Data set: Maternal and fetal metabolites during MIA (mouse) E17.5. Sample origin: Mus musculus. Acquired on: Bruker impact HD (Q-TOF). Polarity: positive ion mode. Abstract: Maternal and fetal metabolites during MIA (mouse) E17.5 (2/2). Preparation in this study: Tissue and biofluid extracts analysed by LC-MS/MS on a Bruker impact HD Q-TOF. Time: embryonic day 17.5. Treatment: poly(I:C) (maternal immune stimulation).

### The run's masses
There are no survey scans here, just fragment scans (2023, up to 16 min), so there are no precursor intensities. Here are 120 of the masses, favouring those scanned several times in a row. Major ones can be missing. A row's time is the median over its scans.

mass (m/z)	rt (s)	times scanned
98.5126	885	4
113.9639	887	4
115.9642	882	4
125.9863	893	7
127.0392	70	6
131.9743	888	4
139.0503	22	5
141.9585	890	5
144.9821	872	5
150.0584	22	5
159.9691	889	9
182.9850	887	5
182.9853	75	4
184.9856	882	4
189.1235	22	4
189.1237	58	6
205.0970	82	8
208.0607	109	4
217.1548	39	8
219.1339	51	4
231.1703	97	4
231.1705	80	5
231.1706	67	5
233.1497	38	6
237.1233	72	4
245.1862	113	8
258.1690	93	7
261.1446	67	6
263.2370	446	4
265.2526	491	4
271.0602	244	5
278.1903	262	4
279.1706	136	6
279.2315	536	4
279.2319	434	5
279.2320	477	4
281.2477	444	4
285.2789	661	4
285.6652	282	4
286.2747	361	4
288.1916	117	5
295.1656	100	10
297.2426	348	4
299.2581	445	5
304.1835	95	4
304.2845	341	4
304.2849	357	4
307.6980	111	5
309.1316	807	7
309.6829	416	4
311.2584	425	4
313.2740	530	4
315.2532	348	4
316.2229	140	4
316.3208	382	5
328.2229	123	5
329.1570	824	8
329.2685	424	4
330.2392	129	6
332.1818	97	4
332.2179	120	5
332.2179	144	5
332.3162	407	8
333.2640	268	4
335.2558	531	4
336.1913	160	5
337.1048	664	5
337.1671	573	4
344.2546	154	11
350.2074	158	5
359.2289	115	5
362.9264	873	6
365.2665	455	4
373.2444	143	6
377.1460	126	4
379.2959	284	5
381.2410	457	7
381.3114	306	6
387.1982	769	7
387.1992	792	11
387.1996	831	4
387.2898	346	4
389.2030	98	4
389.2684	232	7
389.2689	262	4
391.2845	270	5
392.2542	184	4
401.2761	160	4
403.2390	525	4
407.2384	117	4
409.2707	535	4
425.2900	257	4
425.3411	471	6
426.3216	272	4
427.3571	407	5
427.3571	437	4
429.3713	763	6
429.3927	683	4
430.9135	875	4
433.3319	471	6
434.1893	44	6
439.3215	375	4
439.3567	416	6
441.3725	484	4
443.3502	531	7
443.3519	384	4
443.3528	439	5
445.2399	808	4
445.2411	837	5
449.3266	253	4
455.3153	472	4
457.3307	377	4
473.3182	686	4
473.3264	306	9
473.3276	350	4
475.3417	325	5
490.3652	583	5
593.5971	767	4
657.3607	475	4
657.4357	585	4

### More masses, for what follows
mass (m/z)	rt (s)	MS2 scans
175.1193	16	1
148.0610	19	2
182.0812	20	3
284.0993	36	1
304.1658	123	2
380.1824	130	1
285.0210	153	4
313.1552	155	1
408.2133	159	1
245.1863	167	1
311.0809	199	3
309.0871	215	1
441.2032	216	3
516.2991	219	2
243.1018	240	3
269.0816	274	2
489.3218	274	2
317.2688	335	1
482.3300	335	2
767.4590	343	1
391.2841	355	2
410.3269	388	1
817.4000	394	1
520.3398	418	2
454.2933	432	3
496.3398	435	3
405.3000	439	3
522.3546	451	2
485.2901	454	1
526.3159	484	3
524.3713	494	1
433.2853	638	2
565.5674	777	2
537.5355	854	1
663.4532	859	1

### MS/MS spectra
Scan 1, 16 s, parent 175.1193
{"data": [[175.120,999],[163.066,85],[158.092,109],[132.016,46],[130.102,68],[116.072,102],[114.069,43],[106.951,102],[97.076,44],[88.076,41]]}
[M+H]+ of C6H14N4O2; best candidate, uncertain: Arginine, NC(N)=NCCCC(N)C(=O)O.

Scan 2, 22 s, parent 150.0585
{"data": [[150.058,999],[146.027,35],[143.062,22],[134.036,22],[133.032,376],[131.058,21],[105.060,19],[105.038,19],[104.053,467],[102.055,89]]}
[M+H]+ of C5H11NO2S, probably Methionine, CSCCC(N)C(=O)O. Class: Carboxylic acids and derivatives.
Annotated peaks: m/z 102.055 C4H8NO2+ | m/z 104.053 C4H10NS+ | m/z 105.038 C4H9OS+ | m/z 133.032 C5H9O2S+ | m/z 150.058 C5H12NO2S+ (precursor)
Structure candidates for C5H11NO2S [M+H]+, most likely first: Methionine, CSCCC(N)C(=O)O: 0.89 | not listed: 0.11

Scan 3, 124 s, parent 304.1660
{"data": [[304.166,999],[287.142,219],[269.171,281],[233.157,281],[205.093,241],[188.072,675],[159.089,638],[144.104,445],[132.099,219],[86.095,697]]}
[M+H]+ of C16H21N3O3; probably Val-trp, CC(C)C(N)C(=O)NC(Cc1c[nH]c2ccccc12)C(=O)O or a near isomer.

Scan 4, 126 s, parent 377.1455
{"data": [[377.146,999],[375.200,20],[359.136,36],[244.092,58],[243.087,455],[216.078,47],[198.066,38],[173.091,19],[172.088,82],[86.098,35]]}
Level 3: C17H20N4O6 | [M+H]+ | Riboflavin or isomer | Cc1cc2nc3c(=O)[nH]c(=O)nc-3n(CC(O)C(O)C(O)CO)c2cc1C.
Annotated peaks: m/z 172.088 C10H10N3+ | m/z 198.066 C11H8N3O+ | m/z 359.136 C17H19N4O5+ | m/z 377.146 C17H21N4O6+ (precursor)

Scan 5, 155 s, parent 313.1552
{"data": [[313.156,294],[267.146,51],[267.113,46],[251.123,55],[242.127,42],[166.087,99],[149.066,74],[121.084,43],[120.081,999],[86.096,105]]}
[M+H]+ of C18H20N2O3; probably Phe-Phe, NC(Cc1ccccc1)C(=O)NC(Cc1ccccc1)C(=O)O or a near isomer. Class: Carboxylic acids and derivatives. This scan alone may not settle the call.
Annotated peaks: m/z 86.096 C5H12N+ | m/z 120.081 C8H10N+ | m/z 166.087 C9H12NO2+ | m/z 267.113 C16H15N2O2+ | m/z 313.156 C18H21N2O3+ (precursor)

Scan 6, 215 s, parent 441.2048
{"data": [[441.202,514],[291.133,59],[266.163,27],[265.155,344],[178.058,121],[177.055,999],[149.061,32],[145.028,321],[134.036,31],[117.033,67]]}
Tentative: Diferuloyl putrescine (C24H28N2O6, [M+H]+), c1(O)ccc(C=CC(=O)NCCCCNC(=O)C=Cc2ccc(O)c(OC)c2)cc1OC, or a close isomer.
Annotated peaks: m/z 117.033 C8H5O+ | m/z 145.028 C9H5O2+ | m/z 177.055 C10H9O3+ | m/z 265.155 C14H21N2O3+ | m/z 291.133 C15H19N2O4+ | m/z 441.202 C24H29N2O6+ (precursor)

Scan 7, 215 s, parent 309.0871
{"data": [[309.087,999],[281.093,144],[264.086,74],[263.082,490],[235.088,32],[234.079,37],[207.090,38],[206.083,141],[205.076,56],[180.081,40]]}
[M+H]+ of C17H12N2O4; best candidate, uncertain: Flazin, O=C(O)c1cc2c([nH]c3ccccc32)c(-c2ccc(CO)o2)n1.
Annotated peaks: m/z 180.081 C13H10N+ | m/z 205.076 C14H9N2+ | m/z 207.090 C14H11N2+ | m/z 235.088 C15H11N2O+ | m/z 263.082 C16H11N2O2+ | m/z 281.093 C16H13N2O3+ | m/z 309.087 C17H13N2O4+ (precursor)
Structure candidates for C17H12N2O4 [M+H]+, most likely first: Flazin, O=C(O)c1cc2c([nH]c3ccccc32)c(-c2ccc(CO)o2)n1: 0.50 | not listed: 0.50

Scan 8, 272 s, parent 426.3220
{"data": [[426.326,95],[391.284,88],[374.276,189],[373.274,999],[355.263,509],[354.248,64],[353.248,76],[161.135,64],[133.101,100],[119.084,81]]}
[M+NH4]+ of C24H40O5; probably cholic acid, CC(CCC(=O)O)C1CCC2C3C(O)CC4CC(O)CCC4(C)C3CC(O)C12C or a near isomer.
Annotated peaks: m/z 119.084 C9H11+ | m/z 133.101 C10H13+ | m/z 355.263 C24H35O2+ | m/z 373.274 C24H37O3+ | m/z 391.284 C24H39O4+ | m/z 426.326 C24H44NO5+ (precursor)
Structure candidates for C24H40O5 [M+NH4]+, most likely first: cholic acid, CC(CCC(=O)O)C1CCC2C3C(O)CC4CC(O)CCC4(C)C3CC(O)C12C: 0.35 | Muricholic acid, CC(CCC(=O)O)C1CCC2C3C(O)C(O)C4CC(O)CCC4(C)C3CCC12C: 0.16 | 1,3,12-Trihydroxycholan-24-oic acid, CC(CCC(=O)O)C1CCC2C3CCC4CC(O)CC(O)C4(C)C3CC(O)C12C: 0.05 | avicholic acid, CC(CCC(=O)O)C1C(O)CC2C3C(O)CC4CC(O)CCC4(C)C3CCC21C: 0.04 | 6a,12a-Dihydroxylithocholic acid, CC(CCC(=O)O)C1CCC2C3CC(O)C4CC(O)CCC4(C)C3CC(O)C12C: 0.04 | not listed: 0.36

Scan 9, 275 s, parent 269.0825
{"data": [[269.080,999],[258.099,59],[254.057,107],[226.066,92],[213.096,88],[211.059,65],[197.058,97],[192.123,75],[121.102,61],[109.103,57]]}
[M+H]+ of C16H12O4; a weak lead is Formononetin, COc1ccc(-c2coc3cc(O)ccc3c2=O)cc1 or something close to it.

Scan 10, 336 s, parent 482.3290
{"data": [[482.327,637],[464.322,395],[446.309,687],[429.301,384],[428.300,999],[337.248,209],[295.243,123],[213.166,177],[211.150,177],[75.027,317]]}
[M+H]+ of C27H47NO4S; a weak lead is CSCCNC(=O)CCC(C)C1CCC2C3C(O)CC4CC(O)CCC4(C)C3CC(O)C12C or something close to it.
Annotated peaks: m/z 75.027 C3H7S+ | m/z 211.150 C16H19+ | m/z 213.166 C16H21+ | m/z 428.300 C27H42NOS+ | m/z 446.309 C27H44NO2S+ | m/z 464.322 C27H46NO3S+ | m/z 482.327 C27H48NO4S+ (precursor)
Structure candidates for C27H47NO4S [M+H]+, most likely first: CSCCNC(=O)CCC(C)C1CCC2C3C(O)CC4CC(O)CCC4(C)C3CC(O)C12C: 0.41 | CSCCNC(=O)CCC(C)C1CCC2C3C(O)C(O)C4CC(O)CCC4(C)C3CCC12C: 0.12 | not listed: 0.47

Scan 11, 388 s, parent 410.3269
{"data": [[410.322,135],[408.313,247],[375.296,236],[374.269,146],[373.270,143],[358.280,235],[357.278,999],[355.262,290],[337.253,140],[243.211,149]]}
[M+NH4]+ of C24H40O4; probably ChenoDeoxyCholic acid, CC(CCC(=O)O)C1CCC2C3C(O)CC4CC(O)CCC4(C)C3CCC12C or a near isomer.

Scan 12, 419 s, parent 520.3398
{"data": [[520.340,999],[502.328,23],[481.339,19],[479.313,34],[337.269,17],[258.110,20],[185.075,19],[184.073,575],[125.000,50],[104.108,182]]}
Level 3: LPC 18:2 | C26H50NO7P | [M+H]+. Double-bond position and branching are not determined.
Annotated peaks: m/z 104.108 C5H14NO+ | m/z 125.000 C2H6O4P+ | m/z 184.073 C5H15NO4P+ | m/z 479.313 C24H48O7P+ | m/z 502.328 C26H49NO6P+ | m/z 520.340 C26H51NO7P+ (precursor)

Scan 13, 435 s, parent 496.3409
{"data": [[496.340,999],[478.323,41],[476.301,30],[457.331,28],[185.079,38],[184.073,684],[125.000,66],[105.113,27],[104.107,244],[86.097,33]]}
Lipid: LPC 16:0 (C24H50NO7P, [M+H]+). Branching and the place of the chain on the backbone are not determined.
Annotated peaks: m/z 86.097 C5H12N+ | m/z 104.107 C5H14NO+ | m/z 125.000 C2H6O4P+ | m/z 184.073 C5H15NO4P+ | m/z 457.331 C22H50O7P+ | m/z 496.340 C24H51NO7P+ (precursor)

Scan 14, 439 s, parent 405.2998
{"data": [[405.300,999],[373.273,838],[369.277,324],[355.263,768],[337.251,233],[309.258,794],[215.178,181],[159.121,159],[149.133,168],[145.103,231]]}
[M+H]+ of C25H40O4. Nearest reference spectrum methyl (3alpha)-3-hydroxy-12-oxocholan-24-oate, COC(=O)CCC(C)C1CCC2C3CCC4CC(O)CCC4(C)C3CC(=O)C12C; the fit is partial, so an isomer is as likely.
Annotated peaks: m/z 145.103 C11H13+ | m/z 149.133 C11H17+ | m/z 309.258 C23H33+ | m/z 337.251 C24H33O+ | m/z 355.263 C24H35O2+ | m/z 369.277 C25H37O2+ | m/z 373.273 C24H37O3+ | m/z 405.300 C25H41O4+ (precursor)

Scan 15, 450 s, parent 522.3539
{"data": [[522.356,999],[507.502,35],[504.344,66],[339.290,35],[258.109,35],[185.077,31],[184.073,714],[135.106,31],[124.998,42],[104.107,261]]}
[M+H]+ of LPC 18:1, C26H52NO7P (rule-based lipid annotation).
Annotated peaks: m/z 104.107 C5H14NO+ | m/z 184.073 C5H15NO4P+ | m/z 258.109 C8H21NO6P+ | m/z 339.290 C21H39O3+ | m/z 504.344 C26H51NO6P+ | m/z 522.356 C26H53NO7P+ (precursor)

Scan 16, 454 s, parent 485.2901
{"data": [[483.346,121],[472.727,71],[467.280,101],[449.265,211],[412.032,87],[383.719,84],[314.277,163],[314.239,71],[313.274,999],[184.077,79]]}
Probably LPG 16:0, C22H45O9P, as [M+H]+.
Annotated peaks: m/z 313.274 C19H37O3+ | m/z 449.265 C22H42O7P+ | m/z 467.280 C22H44O8P+

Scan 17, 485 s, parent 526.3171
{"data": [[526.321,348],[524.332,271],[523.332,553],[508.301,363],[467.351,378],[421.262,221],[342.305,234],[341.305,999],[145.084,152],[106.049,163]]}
Probably LPS 18:0, C24H48NO9P, as [M+H]+.
Annotated peaks: m/z 106.049 C3H8NO3+ | m/z 341.305 C21H41O3+ | m/z 421.262 C24H37O6+ | m/z 508.301 C24H47NO8P+

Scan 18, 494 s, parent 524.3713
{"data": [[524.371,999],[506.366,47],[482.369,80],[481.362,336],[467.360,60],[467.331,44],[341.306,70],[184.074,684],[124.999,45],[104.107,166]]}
Level 3: LPC 18:0 | C26H54NO7P | [M+H]+.
Annotated peaks: m/z 104.107 C5H14NO+ | m/z 124.999 C2H6O4P+ | m/z 184.074 C5H15NO4P+ | m/z 341.306 C21H41O3+ | m/z 481.362 C25H54O6P+ | m/z 524.371 C26H55NO7P+ (precursor)

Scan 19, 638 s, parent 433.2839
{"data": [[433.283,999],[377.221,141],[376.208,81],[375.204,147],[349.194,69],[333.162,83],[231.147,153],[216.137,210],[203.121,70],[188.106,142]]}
[M+H]+ of C28H36N2O2; best candidate, uncertain: CCOc1ccc2c(c1)C(C)=CC(C)(C)N2c1cc(OCC)cc2c1NC(C)(C)C=C2C.
Annotated peaks: m/z 188.106 C12H14NO+ | m/z 216.137 C14H18NO+ | m/z 333.162 C21H21N2O2+ | m/z 349.194 C22H25N2O2+ | m/z 375.204 C24H27N2O2+ | m/z 377.221 C24H29N2O2+ | m/z 433.283 C28H37N2O2+ (precursor)
Structure candidates for C28H36N2O2 [M+H]+, most likely first: CCOc1ccc2c(c1)C(C)=CC(C)(C)N2c1cc(OCC)cc2c1NC(C)(C)C=C2C: 0.68 | not listed: 0.32

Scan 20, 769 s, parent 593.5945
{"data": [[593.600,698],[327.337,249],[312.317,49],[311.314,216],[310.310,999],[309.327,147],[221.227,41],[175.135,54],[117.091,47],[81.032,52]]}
[M+H]+ of C38H76N2O2; probably CCCCCCCCCCCCCCCCCC(=O)NCCNC(=O)CCCCCCCCCCCCCCCCC or a near isomer.
Annotated peaks: m/z 81.032 C5H5O+ | m/z 117.091 C6H13O2+ | m/z 221.227 C16H29+ | m/z 309.327 C20H41N2+ | m/z 310.310 C20H40NO+ | m/z 327.337 C20H43N2O+ | m/z 593.600 C38H77N2O2+ (precursor)

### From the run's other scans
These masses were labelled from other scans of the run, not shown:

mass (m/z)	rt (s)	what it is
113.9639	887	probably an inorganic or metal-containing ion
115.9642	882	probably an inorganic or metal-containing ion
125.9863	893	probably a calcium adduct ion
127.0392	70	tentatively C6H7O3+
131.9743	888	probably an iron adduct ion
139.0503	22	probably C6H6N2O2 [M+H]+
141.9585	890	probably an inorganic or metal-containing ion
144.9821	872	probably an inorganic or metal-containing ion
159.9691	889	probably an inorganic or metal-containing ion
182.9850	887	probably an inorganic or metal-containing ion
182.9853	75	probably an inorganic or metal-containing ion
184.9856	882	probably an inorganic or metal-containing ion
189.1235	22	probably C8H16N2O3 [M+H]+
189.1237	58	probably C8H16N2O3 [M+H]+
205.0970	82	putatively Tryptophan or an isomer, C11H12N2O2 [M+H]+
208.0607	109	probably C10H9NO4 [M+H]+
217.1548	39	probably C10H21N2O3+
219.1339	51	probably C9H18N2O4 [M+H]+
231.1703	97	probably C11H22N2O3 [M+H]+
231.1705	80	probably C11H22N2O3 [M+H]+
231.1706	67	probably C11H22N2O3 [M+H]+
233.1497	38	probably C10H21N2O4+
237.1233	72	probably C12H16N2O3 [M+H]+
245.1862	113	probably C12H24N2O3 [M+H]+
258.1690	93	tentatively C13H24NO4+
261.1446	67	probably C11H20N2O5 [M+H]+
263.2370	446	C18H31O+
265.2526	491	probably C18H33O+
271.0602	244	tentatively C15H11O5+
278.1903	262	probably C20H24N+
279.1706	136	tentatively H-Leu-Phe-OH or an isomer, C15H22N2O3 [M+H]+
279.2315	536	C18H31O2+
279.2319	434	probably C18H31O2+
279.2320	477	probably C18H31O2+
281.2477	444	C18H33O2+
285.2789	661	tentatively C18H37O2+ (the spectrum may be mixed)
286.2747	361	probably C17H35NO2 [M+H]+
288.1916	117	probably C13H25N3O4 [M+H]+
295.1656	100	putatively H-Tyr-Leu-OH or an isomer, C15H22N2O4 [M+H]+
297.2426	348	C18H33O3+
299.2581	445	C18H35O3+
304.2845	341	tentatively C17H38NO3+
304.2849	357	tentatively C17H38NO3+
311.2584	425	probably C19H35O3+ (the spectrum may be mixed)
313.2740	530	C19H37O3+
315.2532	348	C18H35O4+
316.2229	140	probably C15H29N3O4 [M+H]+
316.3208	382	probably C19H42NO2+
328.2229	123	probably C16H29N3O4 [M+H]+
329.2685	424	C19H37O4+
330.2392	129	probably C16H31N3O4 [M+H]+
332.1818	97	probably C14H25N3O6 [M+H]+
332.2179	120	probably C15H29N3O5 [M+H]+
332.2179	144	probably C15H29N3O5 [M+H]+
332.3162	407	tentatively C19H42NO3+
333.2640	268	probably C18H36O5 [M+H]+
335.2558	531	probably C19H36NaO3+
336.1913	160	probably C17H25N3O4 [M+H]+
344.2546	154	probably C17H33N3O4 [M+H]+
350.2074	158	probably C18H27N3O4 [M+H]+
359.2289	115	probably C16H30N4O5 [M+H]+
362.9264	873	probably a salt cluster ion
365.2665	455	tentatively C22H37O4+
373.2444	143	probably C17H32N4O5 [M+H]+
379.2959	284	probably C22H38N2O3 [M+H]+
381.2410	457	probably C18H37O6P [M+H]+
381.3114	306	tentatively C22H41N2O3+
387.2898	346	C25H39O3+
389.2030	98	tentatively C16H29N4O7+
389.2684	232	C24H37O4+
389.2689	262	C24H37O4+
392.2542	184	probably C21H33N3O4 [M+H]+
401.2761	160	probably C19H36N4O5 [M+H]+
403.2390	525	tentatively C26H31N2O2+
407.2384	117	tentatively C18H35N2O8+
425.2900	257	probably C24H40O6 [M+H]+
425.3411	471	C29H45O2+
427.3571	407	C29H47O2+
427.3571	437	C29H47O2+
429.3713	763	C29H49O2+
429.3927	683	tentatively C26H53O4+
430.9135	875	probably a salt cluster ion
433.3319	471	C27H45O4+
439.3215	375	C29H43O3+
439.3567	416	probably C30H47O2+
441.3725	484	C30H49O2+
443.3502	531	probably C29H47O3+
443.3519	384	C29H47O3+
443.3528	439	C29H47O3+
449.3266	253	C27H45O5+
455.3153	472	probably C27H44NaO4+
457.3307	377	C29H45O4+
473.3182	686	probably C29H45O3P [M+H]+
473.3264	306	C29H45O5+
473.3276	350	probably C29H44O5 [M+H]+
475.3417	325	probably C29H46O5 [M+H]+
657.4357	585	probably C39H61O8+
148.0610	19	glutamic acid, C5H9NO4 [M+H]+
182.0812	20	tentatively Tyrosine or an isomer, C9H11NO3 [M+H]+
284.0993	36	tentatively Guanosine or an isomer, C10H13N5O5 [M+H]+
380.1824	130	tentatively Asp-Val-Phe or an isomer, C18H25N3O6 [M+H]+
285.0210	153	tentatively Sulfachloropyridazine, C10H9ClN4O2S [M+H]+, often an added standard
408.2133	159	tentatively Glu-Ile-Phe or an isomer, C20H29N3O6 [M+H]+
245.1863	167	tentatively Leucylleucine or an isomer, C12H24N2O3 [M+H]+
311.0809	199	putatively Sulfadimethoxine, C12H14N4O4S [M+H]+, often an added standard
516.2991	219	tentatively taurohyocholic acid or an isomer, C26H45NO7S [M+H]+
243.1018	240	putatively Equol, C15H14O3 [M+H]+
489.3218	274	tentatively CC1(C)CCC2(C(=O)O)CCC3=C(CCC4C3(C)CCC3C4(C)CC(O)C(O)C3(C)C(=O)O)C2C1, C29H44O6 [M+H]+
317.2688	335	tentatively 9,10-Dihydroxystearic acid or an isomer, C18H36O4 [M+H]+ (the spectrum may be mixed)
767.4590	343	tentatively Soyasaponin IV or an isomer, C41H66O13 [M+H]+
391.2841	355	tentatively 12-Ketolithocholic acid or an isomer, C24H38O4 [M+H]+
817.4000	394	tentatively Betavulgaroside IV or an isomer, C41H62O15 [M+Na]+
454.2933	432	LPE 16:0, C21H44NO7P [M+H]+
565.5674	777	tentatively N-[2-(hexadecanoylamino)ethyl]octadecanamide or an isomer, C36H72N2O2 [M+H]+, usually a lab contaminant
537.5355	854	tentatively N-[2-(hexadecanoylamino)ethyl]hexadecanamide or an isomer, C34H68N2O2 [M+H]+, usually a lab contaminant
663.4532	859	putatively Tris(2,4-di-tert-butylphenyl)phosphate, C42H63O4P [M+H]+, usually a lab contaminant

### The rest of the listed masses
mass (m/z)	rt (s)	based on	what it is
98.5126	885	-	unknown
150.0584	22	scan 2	likely Methionine, C5H11NO2S [M+H]+
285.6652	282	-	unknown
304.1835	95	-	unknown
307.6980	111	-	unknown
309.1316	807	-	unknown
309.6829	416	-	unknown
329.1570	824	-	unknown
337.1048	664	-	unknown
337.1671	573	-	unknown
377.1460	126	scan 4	tentatively Riboflavin or an isomer, C17H20N4O6 [M+H]+
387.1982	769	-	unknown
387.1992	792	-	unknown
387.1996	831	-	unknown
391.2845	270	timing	probably [M+H-H2O]+ of the molecule that gives 426.3216 (likely cholic acid or an isomer)
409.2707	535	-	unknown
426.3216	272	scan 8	likely cholic acid or an isomer, C24H40O5 [M+NH4]+
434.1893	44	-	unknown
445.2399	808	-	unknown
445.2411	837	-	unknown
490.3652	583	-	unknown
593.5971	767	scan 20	likely CCCCCCCCCCCCCCCCCC(=O)NCCNC(=O)CCCCCCCCCCCCCCCCC or an isomer, C38H76N2O2 [M+H]+, usually a lab contaminant
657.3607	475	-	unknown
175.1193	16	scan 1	tentatively Arginine, C6H14N4O2 [M+H]+
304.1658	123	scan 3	likely Val-trp or an isomer, C16H21N3O3 [M+H]+
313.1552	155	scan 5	likely Phe-Phe or an isomer, C18H20N2O3 [M+H]+
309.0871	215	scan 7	tentatively Flazin, C17H12N2O4 [M+H]+
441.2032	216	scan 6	tentatively Diferuloyl putrescine or an isomer, C24H28N2O6 [M+H]+
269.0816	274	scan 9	tentatively Formononetin or an isomer, C16H12O4 [M+H]+
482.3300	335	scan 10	tentatively CSCCNC(=O)CCC(C)C1CCC2C3C(O)CC4CC(O)CCC4(C)C3CC(O)C12C or an isomer, C27H47NO4S [M+H]+
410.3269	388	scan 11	likely ChenoDeoxyCholic acid or an isomer, C24H40O4 [M+NH4]+
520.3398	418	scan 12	LPC 18:2, C26H50NO7P [M+H]+
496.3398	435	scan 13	LPC 16:0, C24H50NO7P [M+H]+
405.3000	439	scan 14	tentatively methyl (3alpha)-3-hydroxy-12-oxocholan-24-oate or an isomer, C25H40O4 [M+H]+
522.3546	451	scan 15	LPC 18:1, C26H52NO7P [M+H]+
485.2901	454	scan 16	likely LPG 16:0, C22H45O9P [M+H]+
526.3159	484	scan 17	likely LPS 18:0, C24H48NO9P [M+H]+
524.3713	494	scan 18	LPC 18:0, C26H54NO7P [M+H]+
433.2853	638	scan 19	tentatively CCOc1ccc2c(c1)C(C)=CC(C)(C)N2c1cc(OCC)cc2c1NC(C)(C)C=C2C, C28H36N2O2 [M+H]+, usually a lab contaminant

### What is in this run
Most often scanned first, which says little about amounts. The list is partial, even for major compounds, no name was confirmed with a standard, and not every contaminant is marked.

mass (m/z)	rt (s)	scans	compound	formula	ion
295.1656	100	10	putatively H-Tyr-Leu-OH or an isomer	C15H22N2O4	[M+H]+
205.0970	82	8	putatively Tryptophan or an isomer	C11H12N2O2	[M+H]+
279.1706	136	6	tentatively H-Leu-Phe-OH or an isomer	C15H22N2O3	[M+H]+
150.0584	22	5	likely Methionine	C5H11NO2S	[M+H]+
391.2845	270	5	likely cholic acid or an isomer	C24H40O5	probably [M+H-H2O]+
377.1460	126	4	tentatively Riboflavin or an isomer	C17H20N4O6	[M+H]+
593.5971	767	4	likely CCCCCCCCCCCCCCCCCC(=O)NCCNC(=O)CCCCCCCCCCCCCCCCC or an isomer, usually a lab contaminant	C38H76N2O2	[M+H]+
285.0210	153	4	tentatively Sulfachloropyridazine, often an added standard	C10H9ClN4O2S	[M+H]+
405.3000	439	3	tentatively methyl (3alpha)-3-hydroxy-12-oxocholan-24-oate or an isomer	C25H40O4	[M+H]+
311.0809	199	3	putatively Sulfadimethoxine, often an added standard	C12H14N4O4S	[M+H]+
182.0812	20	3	tentatively Tyrosine or an isomer	C9H11NO3	[M+H]+
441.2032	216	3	tentatively Diferuloyl putrescine or an isomer	C24H28N2O6	[M+H]+
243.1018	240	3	putatively Equol	C15H14O3	[M+H]+
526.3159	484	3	likely LPS 18:0	C24H48NO9P	[M+H]+
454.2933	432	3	LPE 16:0	C21H44NO7P	[M+H]+
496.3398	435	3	LPC 16:0	C24H50NO7P	[M+H]+
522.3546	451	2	LPC 18:1	C26H52NO7P	[M+H]+
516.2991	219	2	tentatively taurohyocholic acid or an isomer	C26H45NO7S	[M+H]+
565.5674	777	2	tentatively N-[2-(hexadecanoylamino)ethyl]octadecanamide or an isomer, usually a lab contaminant	C36H72N2O2	[M+H]+
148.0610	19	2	glutamic acid	C5H9NO4	[M+H]+
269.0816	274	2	tentatively Formononetin or an isomer	C16H12O4	[M+H]+
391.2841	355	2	tentatively 12-Ketolithocholic acid or an isomer	C24H38O4	[M+H]+
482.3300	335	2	tentatively CSCCNC(=O)CCC(C)C1CCC2C3C(O)CC4CC(O)CCC4(C)C3CC(O)C12C or an isomer	C27H47NO4S	[M+H]+
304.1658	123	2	likely Val-trp or an isomer	C16H21N3O3	[M+H]+
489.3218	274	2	tentatively CC1(C)CCC2(C(=O)O)CCC3=C(CCC4C3(C)CCC3C4(C)CC(O)C(O)C3(C)C(=O)O)C2C1	C29H44O6	[M+H]+
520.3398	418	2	LPC 18:2	C26H50NO7P	[M+H]+
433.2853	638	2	tentatively CCOc1ccc2c(c1)C(C)=CC(C)(C)N2c1cc(OCC)cc2c1NC(C)(C)C=C2C, usually a lab contaminant	C28H36N2O2	[M+H]+
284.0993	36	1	tentatively Guanosine or an isomer	C10H13N5O5	[M+H]+
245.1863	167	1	tentatively Leucylleucine or an isomer	C12H24N2O3	[M+H]+
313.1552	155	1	likely Phe-Phe or an isomer	C18H20N2O3	[M+H]+
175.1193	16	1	tentatively Arginine	C6H14N4O2	[M+H]+
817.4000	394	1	tentatively Betavulgaroside IV or an isomer	C41H62O15	[M+Na]+
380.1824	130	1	tentatively Asp-Val-Phe or an isomer	C18H25N3O6	[M+H]+
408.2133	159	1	tentatively Glu-Ile-Phe or an isomer	C20H29N3O6	[M+H]+
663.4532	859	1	putatively Tris(2,4-di-tert-butylphenyl)phosphate, usually a lab contaminant	C42H63O4P	[M+H]+
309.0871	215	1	tentatively Flazin	C17H12N2O4	[M+H]+
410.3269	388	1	likely ChenoDeoxyCholic acid or an isomer	C24H40O4	[M+NH4]+
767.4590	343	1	tentatively Soyasaponin IV or an isomer	C41H66O13	[M+H]+
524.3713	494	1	LPC 18:0	C26H54NO7P	[M+H]+
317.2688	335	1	tentatively 9,10-Dihydroxystearic acid or an isomer (the spectrum may be mixed)	C18H36O4	[M+H]+
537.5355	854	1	tentatively N-[2-(hexadecanoylamino)ethyl]hexadecanamide or an isomer, usually a lab contaminant	C34H68N2O2	[M+H]+
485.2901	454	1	likely LPG 16:0	C22H45O9P	[M+H]+